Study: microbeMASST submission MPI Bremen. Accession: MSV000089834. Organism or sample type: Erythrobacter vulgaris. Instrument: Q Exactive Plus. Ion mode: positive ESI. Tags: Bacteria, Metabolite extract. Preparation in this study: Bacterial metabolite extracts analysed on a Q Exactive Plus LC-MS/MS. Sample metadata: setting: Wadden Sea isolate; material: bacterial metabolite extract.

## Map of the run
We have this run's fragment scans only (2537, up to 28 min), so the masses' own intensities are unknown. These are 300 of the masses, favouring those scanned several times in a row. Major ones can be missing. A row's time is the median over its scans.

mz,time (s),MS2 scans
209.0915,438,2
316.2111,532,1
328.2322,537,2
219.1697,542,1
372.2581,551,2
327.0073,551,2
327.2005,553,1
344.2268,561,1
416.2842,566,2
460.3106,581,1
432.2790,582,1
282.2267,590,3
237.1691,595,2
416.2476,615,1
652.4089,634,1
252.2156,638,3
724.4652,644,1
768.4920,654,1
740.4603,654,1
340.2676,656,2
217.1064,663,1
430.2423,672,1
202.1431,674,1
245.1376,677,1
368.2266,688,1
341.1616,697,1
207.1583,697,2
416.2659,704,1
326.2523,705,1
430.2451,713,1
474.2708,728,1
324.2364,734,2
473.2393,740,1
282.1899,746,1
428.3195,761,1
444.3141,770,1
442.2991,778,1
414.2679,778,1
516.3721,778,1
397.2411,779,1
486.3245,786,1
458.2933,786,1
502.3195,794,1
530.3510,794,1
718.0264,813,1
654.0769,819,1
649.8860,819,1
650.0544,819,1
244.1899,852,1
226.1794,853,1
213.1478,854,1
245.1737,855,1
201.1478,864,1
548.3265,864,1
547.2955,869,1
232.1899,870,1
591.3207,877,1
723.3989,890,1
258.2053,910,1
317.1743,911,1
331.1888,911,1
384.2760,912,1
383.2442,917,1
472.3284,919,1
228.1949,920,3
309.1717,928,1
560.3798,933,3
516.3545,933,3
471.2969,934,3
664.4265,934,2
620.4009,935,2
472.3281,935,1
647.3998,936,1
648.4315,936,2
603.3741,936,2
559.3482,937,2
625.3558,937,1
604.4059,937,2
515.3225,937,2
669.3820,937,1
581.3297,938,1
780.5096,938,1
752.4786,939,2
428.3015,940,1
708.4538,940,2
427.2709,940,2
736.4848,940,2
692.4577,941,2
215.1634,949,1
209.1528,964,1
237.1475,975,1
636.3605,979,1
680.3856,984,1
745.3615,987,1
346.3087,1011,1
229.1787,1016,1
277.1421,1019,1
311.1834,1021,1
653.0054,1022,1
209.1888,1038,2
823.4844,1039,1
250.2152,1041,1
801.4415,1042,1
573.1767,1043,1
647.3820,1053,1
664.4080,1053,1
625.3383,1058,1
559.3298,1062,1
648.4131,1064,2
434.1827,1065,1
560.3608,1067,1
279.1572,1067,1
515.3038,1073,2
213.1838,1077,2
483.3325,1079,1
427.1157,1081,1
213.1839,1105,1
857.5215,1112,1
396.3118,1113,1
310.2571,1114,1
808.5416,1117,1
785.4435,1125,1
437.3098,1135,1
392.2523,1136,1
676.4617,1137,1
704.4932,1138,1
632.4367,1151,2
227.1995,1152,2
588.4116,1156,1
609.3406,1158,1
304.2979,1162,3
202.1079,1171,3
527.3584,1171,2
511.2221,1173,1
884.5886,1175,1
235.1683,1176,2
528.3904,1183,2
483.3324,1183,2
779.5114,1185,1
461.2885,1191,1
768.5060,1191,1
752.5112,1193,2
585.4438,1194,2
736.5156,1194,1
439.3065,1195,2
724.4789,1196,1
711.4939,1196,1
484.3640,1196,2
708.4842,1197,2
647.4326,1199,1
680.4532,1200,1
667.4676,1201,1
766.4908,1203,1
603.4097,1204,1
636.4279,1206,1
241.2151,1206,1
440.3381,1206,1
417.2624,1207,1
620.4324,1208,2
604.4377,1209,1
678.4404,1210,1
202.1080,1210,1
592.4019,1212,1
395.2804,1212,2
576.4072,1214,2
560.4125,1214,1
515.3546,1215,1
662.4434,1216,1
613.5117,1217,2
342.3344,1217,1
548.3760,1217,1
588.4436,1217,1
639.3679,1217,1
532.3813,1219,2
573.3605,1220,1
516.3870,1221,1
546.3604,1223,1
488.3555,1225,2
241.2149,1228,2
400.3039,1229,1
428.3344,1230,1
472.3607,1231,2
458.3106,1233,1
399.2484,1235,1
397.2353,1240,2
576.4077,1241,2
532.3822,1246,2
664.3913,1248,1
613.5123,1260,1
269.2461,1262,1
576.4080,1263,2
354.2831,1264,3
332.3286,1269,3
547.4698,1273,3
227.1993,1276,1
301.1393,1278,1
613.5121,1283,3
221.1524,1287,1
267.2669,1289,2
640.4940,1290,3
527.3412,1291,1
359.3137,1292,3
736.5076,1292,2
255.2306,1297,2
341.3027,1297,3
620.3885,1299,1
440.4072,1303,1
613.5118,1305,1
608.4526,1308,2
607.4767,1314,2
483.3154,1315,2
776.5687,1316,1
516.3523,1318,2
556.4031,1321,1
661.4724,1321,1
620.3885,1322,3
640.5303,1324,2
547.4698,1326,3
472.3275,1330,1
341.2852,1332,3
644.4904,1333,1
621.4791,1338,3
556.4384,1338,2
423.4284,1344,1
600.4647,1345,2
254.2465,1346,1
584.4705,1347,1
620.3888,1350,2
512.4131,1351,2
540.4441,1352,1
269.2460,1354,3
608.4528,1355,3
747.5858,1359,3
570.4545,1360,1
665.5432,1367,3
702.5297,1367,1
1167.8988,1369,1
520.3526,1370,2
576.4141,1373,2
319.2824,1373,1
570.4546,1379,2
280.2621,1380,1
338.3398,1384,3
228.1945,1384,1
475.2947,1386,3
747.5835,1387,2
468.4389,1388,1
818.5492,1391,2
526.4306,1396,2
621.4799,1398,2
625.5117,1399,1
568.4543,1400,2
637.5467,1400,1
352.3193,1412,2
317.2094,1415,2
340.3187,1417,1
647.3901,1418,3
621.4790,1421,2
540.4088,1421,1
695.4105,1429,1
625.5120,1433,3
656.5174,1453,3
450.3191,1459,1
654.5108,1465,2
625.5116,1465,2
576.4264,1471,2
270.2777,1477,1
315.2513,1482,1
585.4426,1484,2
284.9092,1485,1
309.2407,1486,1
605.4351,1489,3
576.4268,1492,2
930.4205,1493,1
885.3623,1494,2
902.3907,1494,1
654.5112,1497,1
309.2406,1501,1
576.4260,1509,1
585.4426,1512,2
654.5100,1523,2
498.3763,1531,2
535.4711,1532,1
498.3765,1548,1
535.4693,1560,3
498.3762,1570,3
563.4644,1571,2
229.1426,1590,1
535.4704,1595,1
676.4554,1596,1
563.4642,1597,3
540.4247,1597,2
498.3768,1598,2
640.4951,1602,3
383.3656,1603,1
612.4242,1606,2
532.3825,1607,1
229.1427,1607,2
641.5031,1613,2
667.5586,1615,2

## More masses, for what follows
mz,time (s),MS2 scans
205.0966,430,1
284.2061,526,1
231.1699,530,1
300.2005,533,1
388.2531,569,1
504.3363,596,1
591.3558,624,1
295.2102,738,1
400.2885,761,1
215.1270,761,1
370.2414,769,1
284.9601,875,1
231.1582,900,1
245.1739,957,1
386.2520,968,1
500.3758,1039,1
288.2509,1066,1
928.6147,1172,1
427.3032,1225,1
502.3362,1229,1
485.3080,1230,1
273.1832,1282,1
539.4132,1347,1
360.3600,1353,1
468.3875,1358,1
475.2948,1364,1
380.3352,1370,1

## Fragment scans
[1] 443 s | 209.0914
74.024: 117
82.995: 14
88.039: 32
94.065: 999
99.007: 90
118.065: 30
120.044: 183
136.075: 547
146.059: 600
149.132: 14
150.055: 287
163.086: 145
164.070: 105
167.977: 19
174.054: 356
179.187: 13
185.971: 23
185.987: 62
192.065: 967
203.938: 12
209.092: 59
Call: Kynurenine, C10H12N2O3, [M+H]+, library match (level 2). SMILES Nc1ccccc1C(=O)CC(N)C(=O)O.
Peak assignments:
- 74.024 C2H4NO2+
- 88.039 C3H6NO2+
- 94.065 C6H8N+ (piece *c1ccccc1N)
- 99.007 C4H3O3+
- 118.065 C8H8N+ (C2H5NO3 lost)
- 120.044 C7H6NO+ (piece *C(=O)c1ccccc1N)
- 136.075 C8H10NO+ (piece *CC(=O)c1ccccc1N)
- 146.059 C9H8NO+ (CH5NO2 lost)
- 150.055 C8H8NO2+ (C2H5NO lost)
- 163.086 C9H11N2O+ (CH2O2 lost)
- 164.070 C9H10NO2+ (CH3NO lost)
- 174.054 C10H8NO2+ (H2O + NH3 lost)
- 192.065 C10H10NO3+ (NH3 lost)
- 209.092 precursor

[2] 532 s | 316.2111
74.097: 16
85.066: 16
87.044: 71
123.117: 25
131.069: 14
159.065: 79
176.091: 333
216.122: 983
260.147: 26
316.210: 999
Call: [M+H]+ of C16H29NO5; best candidate, uncertain: COC(=O)CCC(=O)OCCN1C(C)(C)CC(O)CC1(C)C. (p = 0.64).
Structure candidates for C16H29NO5 [M+H]+, most likely first:
- COC(=O)CCC(=O)OCCN1C(C)(C)CC(O)CC1(C)C (64%)
- C=C(CC(=O)OC)OOCCN1C(C)(C)CC(O)CC1(C)C (6%)
- COC(=O)CCC(=O)OCCN1C(C)(C)CCC(O)C1(C)C (3%)
- something else (27%)
Peak assignments:
- 87.044 C4H7O2+
- 159.065 C7H11O4+
- 176.091 C7H14NO4+
- 216.122 C10H18NO4+
- 316.210 precursor

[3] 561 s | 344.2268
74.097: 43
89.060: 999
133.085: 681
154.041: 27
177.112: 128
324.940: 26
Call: Best structure, with high confidence: heptaethylene glycol, OCCOCCOCCOCCOCCOCCOCCO (C14H30O8, [M+NH4]+). (p = 0.94).
Structure candidates for C14H30O8 [M+NH4]+, most likely first:
- heptaethylene glycol, OCCOCCOCCOCCOCCOCCOCCO (94%)
- something else (6%)
Peak assignments:
- 89.060 C4H9O2+ (piece *CCOCCO)
- 133.085 C6H13O3+ (piece *CCOCCOCCO)
- 177.112 C8H17O4+ (piece *CCOCCOCCOCCO)

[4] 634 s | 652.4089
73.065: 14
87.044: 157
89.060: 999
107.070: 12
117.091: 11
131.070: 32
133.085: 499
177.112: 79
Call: Tentative: HO-PEG14-OH (C28H58O15, [M+NH4]+), OCCOCCOCCOCCOCCOCCOCCOCCOCCOCCOCCOCCOCCOCCO, or a close isomer.
Peak assignments:
- 73.065 C4H9O+
- 87.044 C4H7O2+
- 89.060 C4H9O2+
- 117.091 C6H13O2+
- 131.070 C6H11O3+
- 133.085 C6H13O3+
- 177.112 C8H17O4+

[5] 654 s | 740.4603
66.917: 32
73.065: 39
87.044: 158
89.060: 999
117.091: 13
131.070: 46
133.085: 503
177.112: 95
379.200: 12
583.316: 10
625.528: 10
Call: Likely HO-PEG16-OH, OCCOCCOCCOCCOCCOCCOCCOCCOCCOCCOCCOCCOCCOCCOCCOCCO (C32H66O17, [M+NH4]+). (p = 0.84).
Structure candidates for C32H66O17 [M+NH4]+, most likely first:
- HO-PEG16-OH, OCCOCCOCCOCCOCCOCCOCCOCCOCCOCCOCCOCCOCCOCCOCCOCCO (84%)
- something else (16%)
Peak assignments:
- 87.044 C4H7O2+
- 89.060 C4H9O2+ (piece *CCOCCO)
- 131.070 C6H11O3+
- 133.085 C6H13O3+ (piece *CCOCCOCCO)
- 177.112 C8H17O4+ (piece *CCOCCOCCOCCO)

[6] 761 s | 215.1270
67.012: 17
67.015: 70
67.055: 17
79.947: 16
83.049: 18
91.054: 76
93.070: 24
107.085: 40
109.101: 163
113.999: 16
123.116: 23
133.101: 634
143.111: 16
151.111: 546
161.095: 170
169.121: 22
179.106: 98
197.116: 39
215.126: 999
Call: A weak lead: FA 11:2;O2, C11H18O4, [M+H]+. (p = 0.59).
Peak assignments:
- 91.054 C7H7+
- 107.085 C8H11+
- 109.101 C8H13+
- 133.101 C10H13+
- 151.111 C10H15O+ (CH2O2 + H2O lost)
- 161.095 C11H13O+ (3 H2O lost)
- 179.106 C11H15O2+ (2 H2O lost)
- 197.116 C11H17O3+ (H2O lost)
- 215.126 precursor

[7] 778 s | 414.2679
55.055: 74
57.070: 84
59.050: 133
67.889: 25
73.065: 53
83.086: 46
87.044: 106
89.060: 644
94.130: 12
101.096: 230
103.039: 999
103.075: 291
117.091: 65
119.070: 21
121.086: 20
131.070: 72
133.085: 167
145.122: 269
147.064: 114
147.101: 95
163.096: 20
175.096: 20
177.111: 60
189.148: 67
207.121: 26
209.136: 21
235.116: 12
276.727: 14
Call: [M+NH4]+ of C18H36O9; best candidate, uncertain: CCCCOCCOCCOCCOCCOCCOCCOCC(=O)O. (p = 0.66).
Structure candidates for C18H36O9 [M+NH4]+, most likely first:
- CCCCOCCOCCOCCOCCOCCOCCOCC(=O)O (66%)
- CC(C)(C)OC(=O)COCCOCCOCCOCCOCCOCCO (4%)
- something else (30%)
Peak assignments:
- 55.055 C4H7+
- 57.070 C4H9+
- 59.050 C3H7O+
- 73.065 C4H9O+
- 83.086 C6H11+
- 87.044 C4H7O2+
- 89.060 C4H9O2+
- 101.096 C6H13O+
- 103.039 C4H7O3+
- 103.075 C5H11O2+
- 117.091 C6H13O2+
- 131.070 C6H11O3+
- 133.085 C6H13O3+
- 145.122 C8H17O2+
- 147.064 C6H11O4+
- 147.101 C7H15O3+
- 177.111 C8H17O4+
- 189.148 C10H21O3+

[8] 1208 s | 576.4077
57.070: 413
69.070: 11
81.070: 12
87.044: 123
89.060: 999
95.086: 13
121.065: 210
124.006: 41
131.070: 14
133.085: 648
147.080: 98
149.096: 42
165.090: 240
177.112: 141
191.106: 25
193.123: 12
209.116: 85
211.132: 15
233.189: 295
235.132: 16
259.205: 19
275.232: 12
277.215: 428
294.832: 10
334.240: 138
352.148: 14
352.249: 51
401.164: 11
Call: [M+NH4]+ of C30H54O9; best candidate, uncertain: Anapoe-X-114, CC(C)(C)CC(C)(C)c1ccc(OCCOCCOCCOCCOCCOCCOCCOCCO)cc1. (p = 0.52).
Structure candidates for C30H54O9 [M+NH4]+, most likely first:
- Anapoe-X-114, CC(C)(C)CC(C)(C)c1ccc(OCCOCCOCCOCCOCCOCCOCCOCCO)cc1 (52%)
- CCCCCCCCc1ccc(OCCOCCOCCOCCOCCOCCOCCOCCO)cc1 (11%)
- something else (37%)
Peak assignments:
- 57.070 C4H9+
- 87.044 C4H7O2+
- 89.060 C4H9O2+
- 121.065 C8H9O+
- 133.085 C6H13O3+
- 147.080 C10H11O+
- 149.096 C10H13O+
- 165.090 C10H13O2+
- 177.112 C8H17O4+
- 209.116 C12H17O3+
- 233.189 C16H25O+
- 277.215 C18H29O2+

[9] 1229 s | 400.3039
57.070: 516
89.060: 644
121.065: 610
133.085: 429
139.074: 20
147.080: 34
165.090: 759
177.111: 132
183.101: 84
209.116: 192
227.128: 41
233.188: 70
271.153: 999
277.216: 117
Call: Likely Triton X-45(n=4), CC(C)(C)CC(C)(C)c1ccc(OCCOCCOCCOCCO)cc1 (C22H38O5, [M+NH4]+). (p = 0.80).
Structure candidates for C22H38O5 [M+NH4]+, most likely first:
- Triton X-45(n=4), CC(C)(C)CC(C)(C)c1ccc(OCCOCCOCCOCCO)cc1 (80%)
- something else (20%)
Peak assignments:
- 57.070 C4H9+ (piece *C(C)(C)C)
- 121.065 C8H9O+
- 165.090 C10H13O2+
- 183.101 C10H15O3+
- 209.116 C12H17O3+
- 227.128 C12H19O4+
- 271.153 C14H23O5+ (piece *c1ccc(OCCOCCOCCOCCO)cc1)

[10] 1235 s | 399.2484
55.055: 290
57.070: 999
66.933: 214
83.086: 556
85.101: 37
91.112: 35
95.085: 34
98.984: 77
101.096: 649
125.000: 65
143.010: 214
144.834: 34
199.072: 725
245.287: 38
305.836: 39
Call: C18H39O7P, seen as [M+H]+. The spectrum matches Tri(butoxyethyl)phosphate, CCCCOCCOP(=O)(OCCOCCCC)OCCOCCCC (MSI level 2).
Peak assignments:
- 55.055 C4H7+
- 57.070 C4H9+
- 83.086 C6H11+
- 98.984 H4O4P+
- 101.096 C6H13O+
- 125.000 C2H6O4P+
- 143.010 C2H8O5P+
- 199.072 C6H16O5P+

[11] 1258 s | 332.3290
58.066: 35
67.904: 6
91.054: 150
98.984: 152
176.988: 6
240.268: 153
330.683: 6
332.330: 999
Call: Benzyl-dimethyl-tetradecylammonium, CCCCCCCCCCCCCC[N+](C)(C)Cc1ccccc1 or a close isomer (C23H42N, [M]+). (p = 0.97).
Peak assignments:
- 58.066 C3H8N+
- 91.054 C7H7+
- 240.268 C16H34N+ (C7H8 lost)
- 332.330 precursor

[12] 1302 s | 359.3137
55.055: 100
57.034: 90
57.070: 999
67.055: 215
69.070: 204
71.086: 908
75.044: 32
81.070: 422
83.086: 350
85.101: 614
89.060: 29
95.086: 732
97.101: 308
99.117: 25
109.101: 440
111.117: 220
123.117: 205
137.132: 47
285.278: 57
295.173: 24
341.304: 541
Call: [M+H]+ of MG 18:0, C21H42O4; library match, given at the level the spectrum supports.
Peak assignments:
- 55.055 C4H7+
- 57.034 C3H5O+
- 57.070 C4H9+
- 67.055 C5H7+
- 69.070 C5H9+
- 71.086 C5H11+
- 75.044 C3H7O2+
- 81.070 C6H9+
- 83.086 C6H11+
- 85.101 C6H13+
- 95.086 C7H11+
- 97.101 C7H13+
- 99.117 C7H15+
- 109.101 C8H13+
- 111.117 C8H15+
- 123.117 C9H15+
- 137.132 C10H17+
- 341.304 C21H41O3+ (H2O lost)

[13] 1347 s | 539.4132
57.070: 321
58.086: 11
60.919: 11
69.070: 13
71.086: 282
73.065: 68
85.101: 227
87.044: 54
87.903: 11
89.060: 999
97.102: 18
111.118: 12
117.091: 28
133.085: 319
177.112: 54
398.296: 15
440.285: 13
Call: Likely Octaethylene glycol monododecyl ether, CCCCCCCCCCCCOCCOCCOCCOCCOCCOCCOCCOCCO or a close isomer (C28H58O9, [M+H]+). (p = 0.72).
Peak assignments:
- 57.070 C4H9+
- 71.086 C5H11+
- 73.065 C4H9O+
- 85.101 C6H13+
- 87.044 C4H7O2+
- 89.060 C4H9O2+
- 133.085 C6H13O3+
- 177.112 C8H17O4+

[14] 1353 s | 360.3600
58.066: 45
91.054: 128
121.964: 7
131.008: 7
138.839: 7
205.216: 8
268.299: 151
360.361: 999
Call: Cetalkonium, CCCCCCCCCCCCCCCC[N+](C)(C)Cc1ccccc1 or a close isomer (C25H46N, [M]+). (p = 0.96). Likely class: Benzene and substituted derivatives.
Peak assignments:
- 58.066 C3H8N+
- 91.054 C7H7+
- 268.299 C18H38N+ (C7H8 lost)
- 360.361 precursor

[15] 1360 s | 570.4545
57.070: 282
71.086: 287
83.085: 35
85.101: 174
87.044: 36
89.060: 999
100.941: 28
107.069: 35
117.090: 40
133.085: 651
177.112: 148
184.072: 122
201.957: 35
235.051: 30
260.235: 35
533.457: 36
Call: [M+NH4]+ of C29H60O9; a weak lead is CCCCCCCCCCCCCOCCOCCOCCOCCOCCOCCOCCOCCO or something close to it. (p = 0.54).
Peak assignments:
- 57.070 C4H9+
- 71.086 C5H11+
- 85.101 C6H13+
- 89.060 C4H9O2+
- 117.090 C6H13O2+
- 133.085 C6H13O3+
- 177.112 C8H17O4+

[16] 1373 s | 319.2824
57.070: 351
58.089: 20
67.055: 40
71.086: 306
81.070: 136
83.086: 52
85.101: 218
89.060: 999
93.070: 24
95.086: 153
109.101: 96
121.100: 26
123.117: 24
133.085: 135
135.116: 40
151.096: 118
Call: Neutral formula C18H38O4 ([M+H]+); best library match Triethylene Glycol Monododecyl Ether, SMILES CCCCCCCCCCCCOCCOCCOCCO. Chain, branch and double-bond positions are not determined.
Peak assignments:
- 57.070 C4H9+
- 71.086 C5H11+
- 85.101 C6H13+
- 151.096 C6H15O4+

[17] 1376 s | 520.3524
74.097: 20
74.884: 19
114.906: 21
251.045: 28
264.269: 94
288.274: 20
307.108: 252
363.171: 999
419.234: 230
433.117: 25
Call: [M+NH4]+ of C30H47O4P; best candidate, uncertain: bis(2,4-ditert-butylphenyl) ethyl phosphate, CCOP(=O)(Oc1ccc(C(C)(C)C)cc1C(C)(C)C)Oc1ccc(C(C)(C)C)cc1C(C)(C)C. (p = 0.61).
Structure candidates for C30H47O4P [M+NH4]+, most likely first:
- bis(2,4-ditert-butylphenyl) ethyl phosphate, CCOP(=O)(Oc1ccc(C(C)(C)C)cc1C(C)(C)C)Oc1ccc(C(C)(C)C)cc1C(C)(C)C (61%)
- something else (39%)
Peak assignments:
- 264.269 C18H34N+
- 307.108 C16H20O4P+
- 363.171 C20H28O4P+
- 419.234 C24H36O4P+

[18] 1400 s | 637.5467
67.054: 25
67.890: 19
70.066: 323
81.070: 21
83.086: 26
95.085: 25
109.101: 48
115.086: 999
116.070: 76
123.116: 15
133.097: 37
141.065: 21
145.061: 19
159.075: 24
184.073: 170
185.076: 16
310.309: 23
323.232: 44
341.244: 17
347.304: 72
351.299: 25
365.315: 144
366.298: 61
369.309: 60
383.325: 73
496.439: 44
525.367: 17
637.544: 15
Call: [M+H]+ of C38H72N2O5; a weak lead is CCCCCCC=CCCCCCCCC(=O)OC(CCCCCCCC)CCCCCCCC(=O)NC(CCCN)C(=O)O or something close to it. (p = 0.52). Likely class: Carboxylic acids and derivatives.
Structure candidates for C38H72N2O5 [M+H]+, most likely first:
- CCCCCCC=CCCCCCCCC(=O)OC(CCCCCCCC)CCCCCCCC(=O)NC(CCCN)C(=O)O (7%)
- CCCCCCCC=CCCCCCCCC(=O)OC(CCCCCCCC)CCCCCCC(=O)NC(CCCN)C(=O)O (4%)
- CCCCCC=CCCCCCCCC(=O)OC(CCCCCCCCC)CCCCCCCC(=O)NC(CCCN)C(=O)O (4%)
- something else (85%)
Peak assignments:
- 70.066 C4H8N+
- 109.101 C8H13+
- 115.086 C5H11N2O+
- 116.070 C5H10NO2+
- 323.232 C18H31N2O3+
- 347.304 C22H39N2O+
- 365.315 C22H41N2O2+
- 366.298 C22H40NO3+
- 383.325 C22H43N2O3+
- 637.544 precursor

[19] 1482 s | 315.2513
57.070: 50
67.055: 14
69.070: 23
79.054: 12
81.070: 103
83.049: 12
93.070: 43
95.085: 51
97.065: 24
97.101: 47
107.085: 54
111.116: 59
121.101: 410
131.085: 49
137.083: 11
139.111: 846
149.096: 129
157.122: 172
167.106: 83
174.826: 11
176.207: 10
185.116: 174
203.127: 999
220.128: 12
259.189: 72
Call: Neutral formula C18H34O4 ([M+H]+); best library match Dibutyl sebacate, SMILES CCCCOC(=O)CCCCCCCCC(=O)OCCCC.
Peak assignments:
- 57.070 C4H9+ (piece *CCCC)
- 67.055 C5H7+
- 69.070 C5H9+
- 79.054 C6H7+
- 81.070 C6H9+
- 83.049 C5H7O+
- 93.070 C7H9+
- 95.085 C7H11+
- 97.065 C6H9O+
- 97.101 C7H13+
- 107.085 C8H11+
- 111.116 C8H15+
- 121.101 C9H13+
- 131.085 C10H11+
- 139.111 C9H15O+
- 149.096 C10H13O+
- 157.122 C9H17O2+ (piece *CCCCC(=O)OCCCC)
- 167.106 C10H15O2+
- 185.116 C10H17O3+
- 203.127 C10H19O4+
- 259.189 C14H27O4+ (piece *OC(=O)CCCCCCCCC(=O)OCCCC)

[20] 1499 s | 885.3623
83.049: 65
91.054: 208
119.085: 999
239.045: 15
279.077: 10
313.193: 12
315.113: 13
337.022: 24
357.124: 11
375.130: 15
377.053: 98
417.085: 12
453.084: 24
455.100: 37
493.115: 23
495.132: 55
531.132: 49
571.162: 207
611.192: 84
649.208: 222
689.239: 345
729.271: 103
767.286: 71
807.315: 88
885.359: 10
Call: [M+H]+ of C53H58O8P2; best candidate, uncertain: CC(C)(c1ccccc1)c1ccc(OP2(=O)OCC3(CO2)COP(=O)(Oc2ccc(C(C)(C)c4ccccc4)cc2C(C)(C)c2ccccc2)OC3)c(C(C)(C)c2ccccc2)c1. (p = 0.58).
Structure candidates for C53H58O8P2 [M+H]+, most likely first:
- CC(C)(c1ccccc1)c1ccc(OP2(=O)OCC3(CO2)COP(=O)(Oc2ccc(C(C)(C)c4ccccc4)cc2C(C)(C)c2ccccc2)OC3)c(C(C)(C)c2ccccc2)c1 (58%)
- something else (42%)
Peak assignments:
- 83.049 C5H7O+
- 91.054 C7H7+
- 119.085 C9H11+
- 377.053 C14H19O8P2+
- 495.132 C23H29O8P2+
- 531.132 C26H29O8P2+
- 571.162 C29H33O8P2+
- 649.208 C35H39O8P2+
- 689.239 C38H43O8P2+
- 729.271 C41H47O8P2+
- 767.286 C44H49O8P2+
- 885.359 precursor

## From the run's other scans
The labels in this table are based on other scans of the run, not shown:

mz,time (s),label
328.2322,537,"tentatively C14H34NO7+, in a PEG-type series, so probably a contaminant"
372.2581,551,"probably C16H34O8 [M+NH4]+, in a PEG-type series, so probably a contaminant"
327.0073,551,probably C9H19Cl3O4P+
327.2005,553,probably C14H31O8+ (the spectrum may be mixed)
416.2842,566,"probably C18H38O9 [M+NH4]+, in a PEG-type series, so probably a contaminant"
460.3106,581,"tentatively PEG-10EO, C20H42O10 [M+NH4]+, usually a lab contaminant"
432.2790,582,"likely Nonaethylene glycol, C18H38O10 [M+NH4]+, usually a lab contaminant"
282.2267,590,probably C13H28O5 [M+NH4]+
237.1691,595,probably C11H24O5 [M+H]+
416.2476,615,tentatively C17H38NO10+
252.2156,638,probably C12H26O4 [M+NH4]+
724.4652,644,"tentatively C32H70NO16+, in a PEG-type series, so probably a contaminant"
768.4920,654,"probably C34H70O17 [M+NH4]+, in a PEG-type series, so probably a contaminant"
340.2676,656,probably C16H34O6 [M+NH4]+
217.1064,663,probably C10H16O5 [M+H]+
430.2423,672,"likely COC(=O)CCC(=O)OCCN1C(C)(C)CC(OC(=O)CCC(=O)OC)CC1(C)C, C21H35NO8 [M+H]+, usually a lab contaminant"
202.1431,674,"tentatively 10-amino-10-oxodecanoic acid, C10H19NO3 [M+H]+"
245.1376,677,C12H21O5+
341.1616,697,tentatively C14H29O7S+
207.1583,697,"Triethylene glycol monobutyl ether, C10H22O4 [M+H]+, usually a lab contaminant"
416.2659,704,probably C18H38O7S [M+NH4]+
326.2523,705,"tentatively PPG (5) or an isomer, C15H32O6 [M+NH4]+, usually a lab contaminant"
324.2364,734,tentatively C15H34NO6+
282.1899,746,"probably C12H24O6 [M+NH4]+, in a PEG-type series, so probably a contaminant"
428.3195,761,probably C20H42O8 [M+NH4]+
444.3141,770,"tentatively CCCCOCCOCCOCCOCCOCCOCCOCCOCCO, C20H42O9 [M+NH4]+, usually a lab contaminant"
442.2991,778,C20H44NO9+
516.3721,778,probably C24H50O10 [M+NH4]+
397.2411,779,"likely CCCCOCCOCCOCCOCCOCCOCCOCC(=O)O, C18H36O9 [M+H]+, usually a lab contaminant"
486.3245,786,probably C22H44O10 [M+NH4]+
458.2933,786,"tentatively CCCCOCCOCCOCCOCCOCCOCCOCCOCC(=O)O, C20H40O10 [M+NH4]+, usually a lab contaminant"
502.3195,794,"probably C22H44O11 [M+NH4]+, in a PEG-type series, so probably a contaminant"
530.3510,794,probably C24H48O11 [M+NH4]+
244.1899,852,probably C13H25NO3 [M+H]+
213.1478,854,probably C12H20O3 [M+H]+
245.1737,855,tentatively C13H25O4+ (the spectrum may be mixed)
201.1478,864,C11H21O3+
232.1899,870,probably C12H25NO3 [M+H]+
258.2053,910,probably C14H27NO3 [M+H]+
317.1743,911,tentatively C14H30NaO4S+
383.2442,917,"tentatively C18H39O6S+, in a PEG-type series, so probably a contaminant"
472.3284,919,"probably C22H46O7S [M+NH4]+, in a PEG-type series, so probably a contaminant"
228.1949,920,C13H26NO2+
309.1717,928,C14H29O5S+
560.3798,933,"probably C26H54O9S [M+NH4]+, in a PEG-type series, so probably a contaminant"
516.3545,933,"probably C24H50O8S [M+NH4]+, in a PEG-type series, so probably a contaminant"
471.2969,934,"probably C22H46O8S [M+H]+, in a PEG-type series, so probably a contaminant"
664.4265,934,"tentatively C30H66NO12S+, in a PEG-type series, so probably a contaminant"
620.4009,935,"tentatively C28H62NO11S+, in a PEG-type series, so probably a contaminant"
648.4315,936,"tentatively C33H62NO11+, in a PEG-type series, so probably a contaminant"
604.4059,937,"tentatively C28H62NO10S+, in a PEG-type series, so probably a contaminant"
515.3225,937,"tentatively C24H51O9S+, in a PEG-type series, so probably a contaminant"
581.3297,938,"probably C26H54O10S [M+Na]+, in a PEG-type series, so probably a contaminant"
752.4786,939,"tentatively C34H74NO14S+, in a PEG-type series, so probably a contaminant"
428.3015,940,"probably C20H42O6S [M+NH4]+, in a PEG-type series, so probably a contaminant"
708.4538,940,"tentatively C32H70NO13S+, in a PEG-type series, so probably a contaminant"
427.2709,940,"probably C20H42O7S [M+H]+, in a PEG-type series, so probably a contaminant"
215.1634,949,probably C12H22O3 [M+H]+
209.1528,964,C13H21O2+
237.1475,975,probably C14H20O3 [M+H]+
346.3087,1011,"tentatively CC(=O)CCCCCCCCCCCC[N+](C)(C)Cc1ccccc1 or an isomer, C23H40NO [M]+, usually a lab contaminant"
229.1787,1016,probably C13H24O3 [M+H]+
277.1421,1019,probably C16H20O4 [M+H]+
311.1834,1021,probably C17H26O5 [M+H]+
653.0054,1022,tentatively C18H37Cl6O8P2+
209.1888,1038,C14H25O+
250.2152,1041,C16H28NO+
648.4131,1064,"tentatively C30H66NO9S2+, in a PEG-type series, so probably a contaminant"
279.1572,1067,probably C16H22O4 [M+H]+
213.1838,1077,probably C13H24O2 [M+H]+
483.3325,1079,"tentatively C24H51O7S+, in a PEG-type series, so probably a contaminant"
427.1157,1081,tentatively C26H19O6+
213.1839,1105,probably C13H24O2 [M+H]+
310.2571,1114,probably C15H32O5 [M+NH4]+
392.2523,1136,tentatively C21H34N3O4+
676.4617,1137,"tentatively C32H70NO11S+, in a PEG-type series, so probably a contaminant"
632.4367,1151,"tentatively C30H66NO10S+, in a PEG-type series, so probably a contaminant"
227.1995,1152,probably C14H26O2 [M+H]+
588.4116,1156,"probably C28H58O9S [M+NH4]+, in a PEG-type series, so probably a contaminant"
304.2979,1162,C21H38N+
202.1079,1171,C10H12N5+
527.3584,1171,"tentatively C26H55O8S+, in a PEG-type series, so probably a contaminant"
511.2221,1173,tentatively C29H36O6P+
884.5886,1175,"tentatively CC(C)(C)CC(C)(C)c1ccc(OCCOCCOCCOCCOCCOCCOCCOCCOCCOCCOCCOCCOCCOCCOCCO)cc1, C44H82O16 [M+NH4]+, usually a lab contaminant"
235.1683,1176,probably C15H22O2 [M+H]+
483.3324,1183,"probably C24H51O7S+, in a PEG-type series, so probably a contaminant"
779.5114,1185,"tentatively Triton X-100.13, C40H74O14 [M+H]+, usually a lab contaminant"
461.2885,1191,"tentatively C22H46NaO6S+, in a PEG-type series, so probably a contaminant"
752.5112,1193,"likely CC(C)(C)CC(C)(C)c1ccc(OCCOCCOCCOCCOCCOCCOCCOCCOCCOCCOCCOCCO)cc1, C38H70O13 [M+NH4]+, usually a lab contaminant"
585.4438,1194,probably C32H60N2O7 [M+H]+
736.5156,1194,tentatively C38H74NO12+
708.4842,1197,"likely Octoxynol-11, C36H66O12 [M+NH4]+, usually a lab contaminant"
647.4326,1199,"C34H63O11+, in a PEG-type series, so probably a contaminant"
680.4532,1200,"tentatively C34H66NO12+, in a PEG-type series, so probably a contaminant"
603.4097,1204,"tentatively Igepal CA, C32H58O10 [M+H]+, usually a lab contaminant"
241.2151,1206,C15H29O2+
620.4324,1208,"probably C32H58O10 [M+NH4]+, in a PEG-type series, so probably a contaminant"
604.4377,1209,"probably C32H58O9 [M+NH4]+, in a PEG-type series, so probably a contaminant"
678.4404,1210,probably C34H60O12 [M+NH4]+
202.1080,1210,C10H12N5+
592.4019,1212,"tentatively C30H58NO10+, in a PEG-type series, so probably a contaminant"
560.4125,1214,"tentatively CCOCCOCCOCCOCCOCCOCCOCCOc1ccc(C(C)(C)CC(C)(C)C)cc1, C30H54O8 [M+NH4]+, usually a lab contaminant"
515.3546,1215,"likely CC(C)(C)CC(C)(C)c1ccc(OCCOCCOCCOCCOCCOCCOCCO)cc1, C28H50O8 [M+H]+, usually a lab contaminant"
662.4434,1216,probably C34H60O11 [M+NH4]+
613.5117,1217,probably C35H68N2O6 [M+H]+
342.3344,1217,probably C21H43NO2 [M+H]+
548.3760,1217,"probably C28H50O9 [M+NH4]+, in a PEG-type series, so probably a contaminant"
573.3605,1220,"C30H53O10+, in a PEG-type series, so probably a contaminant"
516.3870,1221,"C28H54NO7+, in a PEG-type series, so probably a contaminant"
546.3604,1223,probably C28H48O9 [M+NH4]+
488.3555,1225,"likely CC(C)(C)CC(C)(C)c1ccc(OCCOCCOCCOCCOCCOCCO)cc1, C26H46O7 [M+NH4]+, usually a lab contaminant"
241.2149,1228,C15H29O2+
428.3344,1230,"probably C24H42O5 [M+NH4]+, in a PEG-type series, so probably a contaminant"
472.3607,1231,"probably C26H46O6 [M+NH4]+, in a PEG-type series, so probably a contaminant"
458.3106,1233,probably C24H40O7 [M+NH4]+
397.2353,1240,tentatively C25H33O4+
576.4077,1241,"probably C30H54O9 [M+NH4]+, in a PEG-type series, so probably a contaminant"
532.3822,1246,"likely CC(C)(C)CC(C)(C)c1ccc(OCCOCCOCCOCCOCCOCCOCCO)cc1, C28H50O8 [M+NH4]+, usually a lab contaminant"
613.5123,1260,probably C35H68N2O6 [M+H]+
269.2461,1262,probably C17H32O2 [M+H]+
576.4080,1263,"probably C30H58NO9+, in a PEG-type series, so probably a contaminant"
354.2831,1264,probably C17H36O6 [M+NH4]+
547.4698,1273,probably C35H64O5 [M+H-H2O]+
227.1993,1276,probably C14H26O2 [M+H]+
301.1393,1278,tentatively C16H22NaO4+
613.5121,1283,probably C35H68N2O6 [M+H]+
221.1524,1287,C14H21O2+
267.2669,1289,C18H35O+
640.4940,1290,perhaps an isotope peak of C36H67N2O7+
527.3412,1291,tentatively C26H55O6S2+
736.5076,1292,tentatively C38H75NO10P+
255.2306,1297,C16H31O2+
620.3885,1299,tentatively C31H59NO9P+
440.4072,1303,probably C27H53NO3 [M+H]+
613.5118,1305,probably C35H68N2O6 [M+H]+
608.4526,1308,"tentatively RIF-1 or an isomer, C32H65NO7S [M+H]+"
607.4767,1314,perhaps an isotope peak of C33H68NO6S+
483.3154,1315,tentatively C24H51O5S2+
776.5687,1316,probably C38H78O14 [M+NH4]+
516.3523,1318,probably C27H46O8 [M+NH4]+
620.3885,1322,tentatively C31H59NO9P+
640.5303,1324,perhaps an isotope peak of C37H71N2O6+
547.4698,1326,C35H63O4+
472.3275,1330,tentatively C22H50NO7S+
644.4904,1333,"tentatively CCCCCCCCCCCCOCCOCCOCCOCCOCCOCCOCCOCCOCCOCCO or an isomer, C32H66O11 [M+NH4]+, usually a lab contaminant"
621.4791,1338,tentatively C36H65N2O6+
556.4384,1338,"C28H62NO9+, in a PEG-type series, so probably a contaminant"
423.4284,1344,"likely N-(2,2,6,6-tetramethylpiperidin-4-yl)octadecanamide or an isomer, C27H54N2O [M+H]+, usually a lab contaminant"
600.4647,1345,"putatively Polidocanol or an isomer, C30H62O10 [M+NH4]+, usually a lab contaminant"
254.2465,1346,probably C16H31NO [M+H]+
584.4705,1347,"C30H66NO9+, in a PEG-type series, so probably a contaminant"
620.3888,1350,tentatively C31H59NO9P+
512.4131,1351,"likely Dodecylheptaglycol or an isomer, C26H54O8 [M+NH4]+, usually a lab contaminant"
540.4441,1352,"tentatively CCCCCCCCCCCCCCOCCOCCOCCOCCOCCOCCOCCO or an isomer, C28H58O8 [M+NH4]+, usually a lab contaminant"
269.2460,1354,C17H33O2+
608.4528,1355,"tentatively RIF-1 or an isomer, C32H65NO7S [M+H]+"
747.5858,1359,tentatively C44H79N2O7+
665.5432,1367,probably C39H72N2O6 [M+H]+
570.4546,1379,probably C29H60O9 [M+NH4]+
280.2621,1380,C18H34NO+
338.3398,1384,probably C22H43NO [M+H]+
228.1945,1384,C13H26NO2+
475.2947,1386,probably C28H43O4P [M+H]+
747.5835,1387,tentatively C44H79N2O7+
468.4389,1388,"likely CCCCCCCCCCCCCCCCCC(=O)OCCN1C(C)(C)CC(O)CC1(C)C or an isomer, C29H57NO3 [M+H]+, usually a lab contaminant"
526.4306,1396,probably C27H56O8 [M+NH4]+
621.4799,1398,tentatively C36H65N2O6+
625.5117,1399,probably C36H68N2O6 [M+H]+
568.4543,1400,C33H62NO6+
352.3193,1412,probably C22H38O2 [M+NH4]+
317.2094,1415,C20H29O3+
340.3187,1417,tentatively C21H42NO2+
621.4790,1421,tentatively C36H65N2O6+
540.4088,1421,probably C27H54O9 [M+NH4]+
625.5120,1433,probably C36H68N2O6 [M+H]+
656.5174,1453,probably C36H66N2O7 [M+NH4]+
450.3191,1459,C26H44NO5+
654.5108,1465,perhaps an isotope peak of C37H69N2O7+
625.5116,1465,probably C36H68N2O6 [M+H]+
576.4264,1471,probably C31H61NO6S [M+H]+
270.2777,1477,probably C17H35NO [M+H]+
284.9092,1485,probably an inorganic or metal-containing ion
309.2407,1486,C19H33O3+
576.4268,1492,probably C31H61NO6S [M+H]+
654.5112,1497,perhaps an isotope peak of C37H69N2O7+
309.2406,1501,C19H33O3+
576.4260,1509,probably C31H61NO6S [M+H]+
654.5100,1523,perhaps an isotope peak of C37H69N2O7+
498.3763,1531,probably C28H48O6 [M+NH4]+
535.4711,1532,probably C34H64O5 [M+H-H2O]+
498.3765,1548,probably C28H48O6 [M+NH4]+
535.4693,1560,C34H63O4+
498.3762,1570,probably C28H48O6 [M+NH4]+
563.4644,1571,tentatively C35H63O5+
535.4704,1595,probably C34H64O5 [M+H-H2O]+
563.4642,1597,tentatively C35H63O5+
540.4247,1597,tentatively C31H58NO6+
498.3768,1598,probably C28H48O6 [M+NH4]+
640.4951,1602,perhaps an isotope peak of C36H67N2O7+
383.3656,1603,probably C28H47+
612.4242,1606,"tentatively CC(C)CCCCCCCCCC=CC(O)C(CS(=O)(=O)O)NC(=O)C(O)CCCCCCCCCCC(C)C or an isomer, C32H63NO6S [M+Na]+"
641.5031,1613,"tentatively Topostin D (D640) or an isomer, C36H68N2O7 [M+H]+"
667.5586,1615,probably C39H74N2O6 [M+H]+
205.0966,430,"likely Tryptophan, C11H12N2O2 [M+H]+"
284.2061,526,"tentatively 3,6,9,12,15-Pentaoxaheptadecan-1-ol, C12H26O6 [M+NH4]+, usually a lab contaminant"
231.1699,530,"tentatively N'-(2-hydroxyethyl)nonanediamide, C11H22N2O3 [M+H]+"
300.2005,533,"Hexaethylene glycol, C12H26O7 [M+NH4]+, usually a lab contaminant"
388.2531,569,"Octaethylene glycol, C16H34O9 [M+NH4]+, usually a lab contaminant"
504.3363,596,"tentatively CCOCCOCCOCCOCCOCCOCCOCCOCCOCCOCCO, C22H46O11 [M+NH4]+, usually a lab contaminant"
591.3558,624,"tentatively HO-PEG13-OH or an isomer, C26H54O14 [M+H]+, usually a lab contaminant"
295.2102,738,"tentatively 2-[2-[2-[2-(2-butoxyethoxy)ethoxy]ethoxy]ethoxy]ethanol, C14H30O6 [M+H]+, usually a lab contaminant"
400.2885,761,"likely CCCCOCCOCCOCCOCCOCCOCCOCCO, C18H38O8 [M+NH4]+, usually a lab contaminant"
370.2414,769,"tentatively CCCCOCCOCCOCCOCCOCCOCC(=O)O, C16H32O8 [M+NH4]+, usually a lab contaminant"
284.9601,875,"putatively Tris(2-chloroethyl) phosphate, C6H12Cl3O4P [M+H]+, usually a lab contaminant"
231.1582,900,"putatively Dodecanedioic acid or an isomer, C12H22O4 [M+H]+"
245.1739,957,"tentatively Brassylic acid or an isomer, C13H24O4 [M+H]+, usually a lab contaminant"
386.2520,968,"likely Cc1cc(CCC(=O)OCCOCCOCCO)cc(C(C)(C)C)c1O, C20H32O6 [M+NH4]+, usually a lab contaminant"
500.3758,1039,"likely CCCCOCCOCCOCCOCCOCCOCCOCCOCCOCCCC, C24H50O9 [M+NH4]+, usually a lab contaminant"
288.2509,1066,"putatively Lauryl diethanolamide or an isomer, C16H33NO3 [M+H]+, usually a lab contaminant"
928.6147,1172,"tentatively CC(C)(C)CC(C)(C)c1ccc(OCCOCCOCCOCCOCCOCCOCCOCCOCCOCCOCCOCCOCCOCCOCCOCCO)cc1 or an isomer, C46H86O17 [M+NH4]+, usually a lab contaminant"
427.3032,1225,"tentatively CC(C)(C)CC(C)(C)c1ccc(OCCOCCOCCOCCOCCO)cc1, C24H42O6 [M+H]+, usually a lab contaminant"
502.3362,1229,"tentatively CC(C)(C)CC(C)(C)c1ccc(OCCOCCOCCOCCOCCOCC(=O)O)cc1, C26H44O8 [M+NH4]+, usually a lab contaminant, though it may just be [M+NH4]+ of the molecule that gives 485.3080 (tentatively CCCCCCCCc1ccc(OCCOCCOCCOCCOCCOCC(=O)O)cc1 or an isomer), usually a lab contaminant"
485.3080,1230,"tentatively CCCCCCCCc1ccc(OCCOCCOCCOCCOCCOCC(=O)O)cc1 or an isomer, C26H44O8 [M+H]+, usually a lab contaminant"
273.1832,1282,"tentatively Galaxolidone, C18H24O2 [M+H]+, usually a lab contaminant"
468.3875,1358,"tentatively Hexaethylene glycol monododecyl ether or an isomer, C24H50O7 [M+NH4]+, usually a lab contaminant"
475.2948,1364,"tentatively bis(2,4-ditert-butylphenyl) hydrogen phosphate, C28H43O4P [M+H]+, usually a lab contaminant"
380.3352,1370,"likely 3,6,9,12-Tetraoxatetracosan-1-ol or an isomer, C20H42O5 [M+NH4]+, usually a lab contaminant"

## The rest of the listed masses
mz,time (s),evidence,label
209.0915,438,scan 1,"putatively Kynurenine, C10H12N2O3 [M+H]+"
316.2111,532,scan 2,"tentatively COC(=O)CCC(=O)OCCN1C(C)(C)CC(O)CC1(C)C, C16H29NO5 [M+H]+, usually a lab contaminant"
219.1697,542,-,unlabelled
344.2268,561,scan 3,"heptaethylene glycol, C14H30O8 [M+NH4]+, usually a lab contaminant"
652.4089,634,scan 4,"tentatively HO-PEG14-OH or an isomer, C28H58O15 [M+NH4]+, usually a lab contaminant"
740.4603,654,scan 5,"likely HO-PEG16-OH, C32H66O17 [M+NH4]+, usually a lab contaminant"
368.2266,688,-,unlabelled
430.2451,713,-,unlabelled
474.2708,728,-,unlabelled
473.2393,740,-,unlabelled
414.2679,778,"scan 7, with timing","probably [M+NH4]+ of the molecule that gives 397.2411 (likely CCCCOCCOCCOCCOCCOCCOCCOCC(=O)O), usually a lab contaminant"
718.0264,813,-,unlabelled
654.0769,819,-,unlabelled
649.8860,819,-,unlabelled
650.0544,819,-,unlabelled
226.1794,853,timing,probably [M+H-H2O]+ of the molecule that gives 244.1899 (C13H25NO3)
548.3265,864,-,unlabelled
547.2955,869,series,"probably an ethoxylated polymer, one of a series with steps of C2H4O"
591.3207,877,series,"probably an ethoxylated polymer, one of a series with steps of C2H4O"
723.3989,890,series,"probably an ethoxylated polymer, one of a series with steps of C2H4O"
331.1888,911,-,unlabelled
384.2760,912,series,"probably an ethoxylated polymer, one of a series with steps of C2H4O"
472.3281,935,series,"probably an ethoxylated polymer, one of a series with steps of C2H4O"
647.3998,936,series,"probably an ethoxylated polymer, one of a series with steps of C2H4O"
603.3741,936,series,"probably an ethoxylated polymer, one of a series with steps of C2H4O"
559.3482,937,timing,"probably [M+H]+ of the molecule that gives 581.3297 (C26H54O10S), in a PEG-type series, so probably a contaminant"
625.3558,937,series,"probably an ethoxylated polymer, one of a series with steps of C2H4O"
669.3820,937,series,"probably an ethoxylated polymer, one of a series with steps of C2H4O"
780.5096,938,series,"probably an ethoxylated polymer, one of a series with steps of C2H4O"
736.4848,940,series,"probably an ethoxylated polymer, one of a series with steps of C2H4O"
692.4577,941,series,"probably an ethoxylated polymer, one of a series with steps of C2H4O"
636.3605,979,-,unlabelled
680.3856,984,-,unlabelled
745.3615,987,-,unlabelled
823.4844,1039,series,"probably an ethoxylated polymer, one of a series with steps of C2H4O"
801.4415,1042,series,"probably an ethoxylated polymer, one of a series with steps of C2H4O"
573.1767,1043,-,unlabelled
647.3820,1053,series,"probably an ethoxylated polymer, one of a series with steps of C2H4O"
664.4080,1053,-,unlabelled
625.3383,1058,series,"probably an ethoxylated polymer, one of a series with steps of C2H4O"
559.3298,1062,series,"probably an ethoxylated polymer, one of a series with steps of C2H4O"
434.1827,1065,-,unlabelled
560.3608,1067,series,"probably an ethoxylated polymer, one of a series with steps of C2H4O"
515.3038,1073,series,"probably an ethoxylated polymer, one of a series with steps of C2H4O"
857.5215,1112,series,"probably an ethoxylated polymer, one of a series with steps of C2H4O"
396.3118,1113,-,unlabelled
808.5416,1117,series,"probably an ethoxylated polymer, one of a series with steps of C2H4O"
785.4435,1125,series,"probably an ethoxylated polymer, one of a series with steps of C2H4O"
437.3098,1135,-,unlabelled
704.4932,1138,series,"probably an ethoxylated polymer, one of a series with steps of C2H4O"
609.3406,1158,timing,"probably [M+K]+ of the molecule that gives 588.4116 (C28H58O9S), in a PEG-type series, so probably a contaminant"
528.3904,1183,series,"probably an ethoxylated polymer, one of a series with steps of C2H4O"
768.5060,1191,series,"probably an ethoxylated polymer, one of a series with steps of C2H4O"
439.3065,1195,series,"probably an ethoxylated polymer, one of a series with steps of C2H4O"
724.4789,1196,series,"probably an ethoxylated polymer, one of a series with steps of C2H4O"
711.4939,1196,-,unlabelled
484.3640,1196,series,"probably an ethoxylated polymer, one of a series with steps of C2H4O"
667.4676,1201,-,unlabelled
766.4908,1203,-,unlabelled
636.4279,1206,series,"probably an ethoxylated polymer, one of a series with steps of C2H4O"
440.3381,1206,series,"probably an ethoxylated polymer, one of a series with steps of C2H4O"
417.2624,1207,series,"probably an ethoxylated polymer, one of a series with steps of C2H4O"
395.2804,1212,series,"probably an ethoxylated polymer, one of a series with steps of C2H4O"
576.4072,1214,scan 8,"tentatively Anapoe-X-114, C30H54O9 [M+NH4]+, usually a lab contaminant"
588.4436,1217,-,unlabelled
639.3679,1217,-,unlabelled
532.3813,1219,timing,"probably [M+NH4]+ of the molecule that gives 515.3546 (C28H50O8), usually a lab contaminant"
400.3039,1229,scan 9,"likely Triton X-45(n=4), C22H38O5 [M+NH4]+, usually a lab contaminant"
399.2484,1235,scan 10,"putatively Tri(butoxyethyl)phosphate, C18H39O7P [M+H]+, usually a lab contaminant"
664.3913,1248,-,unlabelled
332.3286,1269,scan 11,"Benzyl-dimethyl-tetradecylammonium or an isomer, C23H42N [M]+, usually a lab contaminant"
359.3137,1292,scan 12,"putatively MG 18:0, C21H42O4 [M+H]+"
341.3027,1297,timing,probably [M+H-H2O]+ of the molecule that gives 359.3137 (putatively MG 18:0)
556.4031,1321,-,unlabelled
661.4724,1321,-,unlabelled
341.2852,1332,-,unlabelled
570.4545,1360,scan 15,"tentatively CCCCCCCCCCCCCOCCOCCOCCOCCOCCOCCOCCOCCO or an isomer, C29H60O9 [M+NH4]+, usually a lab contaminant"
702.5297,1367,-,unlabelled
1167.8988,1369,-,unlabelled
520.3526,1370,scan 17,"tentatively bis(2,4-ditert-butylphenyl) ethyl phosphate, C30H47O4P [M+NH4]+, usually a lab contaminant"
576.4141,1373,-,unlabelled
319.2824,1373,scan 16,"putatively Triethylene Glycol Monododecyl Ether or an isomer, C18H38O4 [M+H]+, usually a lab contaminant"
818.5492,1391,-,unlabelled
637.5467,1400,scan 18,"tentatively CCCCCCC=CCCCCCCCC(=O)OC(CCCCCCCC)CCCCCCCC(=O)NC(CCCN)C(=O)O or an isomer, C38H72N2O5 [M+H]+"
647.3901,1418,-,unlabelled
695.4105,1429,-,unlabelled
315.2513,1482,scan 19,"putatively Dibutyl sebacate, C18H34O4 [M+H]+, usually a lab contaminant"
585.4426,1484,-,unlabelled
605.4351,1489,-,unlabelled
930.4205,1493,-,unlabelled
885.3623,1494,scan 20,"tentatively CC(C)(c1ccccc1)c1ccc(OP2(=O)OCC3(CO2)COP(=O)(Oc2ccc(C(C)(C)c4ccccc4)cc2C(C)(C)c2ccccc2)OC3)c(C(C)(C)c2ccccc2)c1, C53H58O8P2 [M+H]+, usually a lab contaminant"
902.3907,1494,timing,"probably [M+NH4]+ of the molecule that gives 885.3623 (C53H58O8P2), usually a lab contaminant"
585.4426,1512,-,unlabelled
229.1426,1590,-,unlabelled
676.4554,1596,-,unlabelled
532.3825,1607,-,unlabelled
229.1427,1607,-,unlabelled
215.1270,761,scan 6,"tentatively FA 11:2;O2, C11H18O4 [M+H]+"
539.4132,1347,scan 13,"likely Octaethylene glycol monododecyl ether or an isomer, C28H58O9 [M+H]+, usually a lab contaminant"
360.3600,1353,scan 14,"Cetalkonium or an isomer, C25H46N [M]+, usually a lab contaminant"

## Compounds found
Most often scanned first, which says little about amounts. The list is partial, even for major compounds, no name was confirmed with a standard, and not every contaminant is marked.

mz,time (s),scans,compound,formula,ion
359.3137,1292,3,putatively MG 18:0,C21H42O4,[M+H]+
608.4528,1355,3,tentatively RIF-1 or an isomer,C32H65NO7S,[M+H]+
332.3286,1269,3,"Benzyl-dimethyl-tetradecylammonium or an isomer, usually a lab contaminant",C23H42N,[M]+
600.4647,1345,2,"putatively Polidocanol or an isomer, usually a lab contaminant",C30H62O10,[M+NH4]+
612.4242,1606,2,tentatively CC(C)CCCCCCCCCC=CC(O)C(CS(=O)(=O)O)NC(=O)C(O)CCCCCCCCCCC(C)C or an isomer,C32H63NO6S,[M+Na]+
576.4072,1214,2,"tentatively Anapoe-X-114, usually a lab contaminant",C30H54O9,[M+NH4]+
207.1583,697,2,"Triethylene glycol monobutyl ether, usually a lab contaminant",C10H22O4,[M+H]+
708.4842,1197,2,"likely Octoxynol-11, usually a lab contaminant",C36H66O12,[M+NH4]+
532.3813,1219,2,"likely CC(C)(C)CC(C)(C)c1ccc(OCCOCCOCCOCCOCCOCCOCCO)cc1, usually a lab contaminant",C28H50O8,probably [M+NH4]+
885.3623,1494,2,"tentatively CC(C)(c1ccccc1)c1ccc(OP2(=O)OCC3(CO2)COP(=O)(Oc2ccc(C(C)(C)c4ccccc4)cc2C(C)(C)c2ccccc2)OC3)c(C(C)(C)c2ccccc2)c1, usually a lab contaminant",C53H58O8P2,[M+H]+
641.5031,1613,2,tentatively Topostin D (D640) or an isomer,C36H68N2O7,[M+H]+
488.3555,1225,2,"likely CC(C)(C)CC(C)(C)c1ccc(OCCOCCOCCOCCOCCOCCO)cc1, usually a lab contaminant",C26H46O7,[M+NH4]+
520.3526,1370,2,"tentatively bis(2,4-ditert-butylphenyl) ethyl phosphate, usually a lab contaminant",C30H47O4P,[M+NH4]+
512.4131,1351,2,"likely Dodecylheptaglycol or an isomer, usually a lab contaminant",C26H54O8,[M+NH4]+
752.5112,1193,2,"likely CC(C)(C)CC(C)(C)c1ccc(OCCOCCOCCOCCOCCOCCOCCOCCOCCOCCOCCOCCO)cc1, usually a lab contaminant",C38H70O13,[M+NH4]+
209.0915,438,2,putatively Kynurenine,C10H12N2O3,[M+H]+
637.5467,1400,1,tentatively CCCCCCC=CCCCCCCCC(=O)OC(CCCCCCCC)CCCCCCCC(=O)NC(CCCN)C(=O)O or an isomer,C38H72N2O5,[M+H]+
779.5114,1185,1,"tentatively Triton X-100.13, usually a lab contaminant",C40H74O14,[M+H]+
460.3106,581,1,"tentatively PEG-10EO, usually a lab contaminant",C20H42O10,[M+NH4]+
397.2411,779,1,"likely CCCCOCCOCCOCCOCCOCCOCCOCC(=O)O, usually a lab contaminant",C18H36O9,[M+H]+
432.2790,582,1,"likely Nonaethylene glycol, usually a lab contaminant",C18H38O10,[M+NH4]+
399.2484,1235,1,"putatively Tri(butoxyethyl)phosphate, usually a lab contaminant",C18H39O7P,[M+H]+
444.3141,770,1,"tentatively CCCCOCCOCCOCCOCCOCCOCCOCCOCCO, usually a lab contaminant",C20H42O9,[M+NH4]+
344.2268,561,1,"heptaethylene glycol, usually a lab contaminant",C14H30O8,[M+NH4]+
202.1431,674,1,tentatively 10-amino-10-oxodecanoic acid,C10H19NO3,[M+H]+
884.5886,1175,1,"tentatively CC(C)(C)CC(C)(C)c1ccc(OCCOCCOCCOCCOCCOCCOCCOCCOCCOCCOCCOCCOCCOCCOCCO)cc1, usually a lab contaminant",C44H82O16,[M+NH4]+
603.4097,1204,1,"tentatively Igepal CA, usually a lab contaminant",C32H58O10,[M+H]+
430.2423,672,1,"likely COC(=O)CCC(=O)OCCN1C(C)(C)CC(OC(=O)CCC(=O)OC)CC1(C)C, usually a lab contaminant",C21H35NO8,[M+H]+
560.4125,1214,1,"tentatively CCOCCOCCOCCOCCOCCOCCOCCOc1ccc(C(C)(C)CC(C)(C)C)cc1, usually a lab contaminant",C30H54O8,[M+NH4]+
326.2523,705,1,"tentatively PPG (5) or an isomer, usually a lab contaminant",C15H32O6,[M+NH4]+
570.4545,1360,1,"tentatively CCCCCCCCCCCCCOCCOCCOCCOCCOCCOCCOCCOCCO or an isomer, usually a lab contaminant",C29H60O9,[M+NH4]+
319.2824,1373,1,"putatively Triethylene Glycol Monododecyl Ether or an isomer, usually a lab contaminant",C18H38O4,[M+H]+
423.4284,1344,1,"likely N-(2,2,6,6-tetramethylpiperidin-4-yl)octadecanamide or an isomer, usually a lab contaminant",C27H54N2O,[M+H]+
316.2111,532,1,"tentatively COC(=O)CCC(=O)OCCN1C(C)(C)CC(O)CC1(C)C, usually a lab contaminant",C16H29NO5,[M+H]+
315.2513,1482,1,"putatively Dibutyl sebacate, usually a lab contaminant",C18H34O4,[M+H]+
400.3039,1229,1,"likely Triton X-45(n=4), usually a lab contaminant",C22H38O5,[M+NH4]+
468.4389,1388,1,"likely CCCCCCCCCCCCCCCCCC(=O)OCCN1C(C)(C)CC(O)CC1(C)C or an isomer, usually a lab contaminant",C29H57NO3,[M+H]+
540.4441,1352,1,"tentatively CCCCCCCCCCCCCCOCCOCCOCCOCCOCCOCCOCCO or an isomer, usually a lab contaminant",C28H58O8,[M+NH4]+
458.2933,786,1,"tentatively CCCCOCCOCCOCCOCCOCCOCCOCCOCC(=O)O, usually a lab contaminant",C20H40O10,[M+NH4]+
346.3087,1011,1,"tentatively CC(=O)CCCCCCCCCCCC[N+](C)(C)Cc1ccccc1 or an isomer, usually a lab contaminant",C23H40NO,[M]+
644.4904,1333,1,"tentatively CCCCCCCCCCCCOCCOCCOCCOCCOCCOCCOCCOCCOCCOCCO or an isomer, usually a lab contaminant",C32H66O11,[M+NH4]+
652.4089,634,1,"tentatively HO-PEG14-OH or an isomer, usually a lab contaminant",C28H58O15,[M+NH4]+
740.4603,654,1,"likely HO-PEG16-OH, usually a lab contaminant",C32H66O17,[M+NH4]+
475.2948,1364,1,"tentatively bis(2,4-ditert-butylphenyl) hydrogen phosphate, usually a lab contaminant",C28H43O4P,[M+H]+
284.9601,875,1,"putatively Tris(2-chloroethyl) phosphate, usually a lab contaminant",C6H12Cl3O4P,[M+H]+
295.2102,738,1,"tentatively 2-[2-[2-[2-(2-butoxyethoxy)ethoxy]ethoxy]ethoxy]ethanol, usually a lab contaminant",C14H30O6,[M+H]+
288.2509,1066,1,"putatively Lauryl diethanolamide or an isomer, usually a lab contaminant",C16H33NO3,[M+H]+
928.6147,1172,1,"tentatively CC(C)(C)CC(C)(C)c1ccc(OCCOCCOCCOCCOCCOCCOCCOCCOCCOCCOCCOCCOCCOCCOCCOCCO)cc1 or an isomer, usually a lab contaminant",C46H86O17,[M+NH4]+
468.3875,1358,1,"tentatively Hexaethylene glycol monododecyl ether or an isomer, usually a lab contaminant",C24H50O7,[M+NH4]+
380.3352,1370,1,"likely 3,6,9,12-Tetraoxatetracosan-1-ol or an isomer, usually a lab contaminant",C20H42O5,[M+NH4]+
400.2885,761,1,"likely CCCCOCCOCCOCCOCCOCCOCCOCCO, usually a lab contaminant",C18H38O8,[M+NH4]+
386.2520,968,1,"likely Cc1cc(CCC(=O)OCCOCCOCCO)cc(C(C)(C)C)c1O, usually a lab contaminant",C20H32O6,[M+NH4]+
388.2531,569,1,"Octaethylene glycol, usually a lab contaminant",C16H34O9,[M+NH4]+
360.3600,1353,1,"Cetalkonium or an isomer, usually a lab contaminant",C25H46N,[M]+
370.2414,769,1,"tentatively CCCCOCCOCCOCCOCCOCCOCC(=O)O, usually a lab contaminant",C16H32O8,[M+NH4]+
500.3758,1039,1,"likely CCCCOCCOCCOCCOCCOCCOCCOCCOCCOCCCC, usually a lab contaminant",C24H50O9,[M+NH4]+
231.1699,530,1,tentatively N'-(2-hydroxyethyl)nonanediamide,C11H22N2O3,[M+H]+
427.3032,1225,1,"tentatively CC(C)(C)CC(C)(C)c1ccc(OCCOCCOCCOCCOCCO)cc1, usually a lab contaminant",C24H42O6,[M+H]+
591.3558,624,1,"tentatively HO-PEG13-OH or an isomer, usually a lab contaminant",C26H54O14,[M+H]+
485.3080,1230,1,"tentatively CCCCCCCCc1ccc(OCCOCCOCCOCCOCCOCC(=O)O)cc1 or an isomer, usually a lab contaminant",C26H44O8,[M+H]+
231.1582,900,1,putatively Dodecanedioic acid or an isomer,C12H22O4,[M+H]+
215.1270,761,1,tentatively FA 11:2;O2,C11H18O4,[M+H]+
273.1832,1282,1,"tentatively Galaxolidone, usually a lab contaminant",C18H24O2,[M+H]+
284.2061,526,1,"tentatively 3,6,9,12,15-Pentaoxaheptadecan-1-ol, usually a lab contaminant",C12H26O6,[M+NH4]+
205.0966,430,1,likely Tryptophan,C11H12N2O2,[M+H]+
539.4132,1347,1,"likely Octaethylene glycol monododecyl ether or an isomer, usually a lab contaminant",C28H58O9,[M+H]+
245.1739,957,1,"tentatively Brassylic acid or an isomer, usually a lab contaminant",C13H24O4,[M+H]+
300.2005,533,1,"Hexaethylene glycol, usually a lab contaminant",C12H26O7,[M+NH4]+
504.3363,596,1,"tentatively CCOCCOCCOCCOCCOCCOCCOCCOCCOCCOCCO, usually a lab contaminant",C22H46O11,[M+NH4]+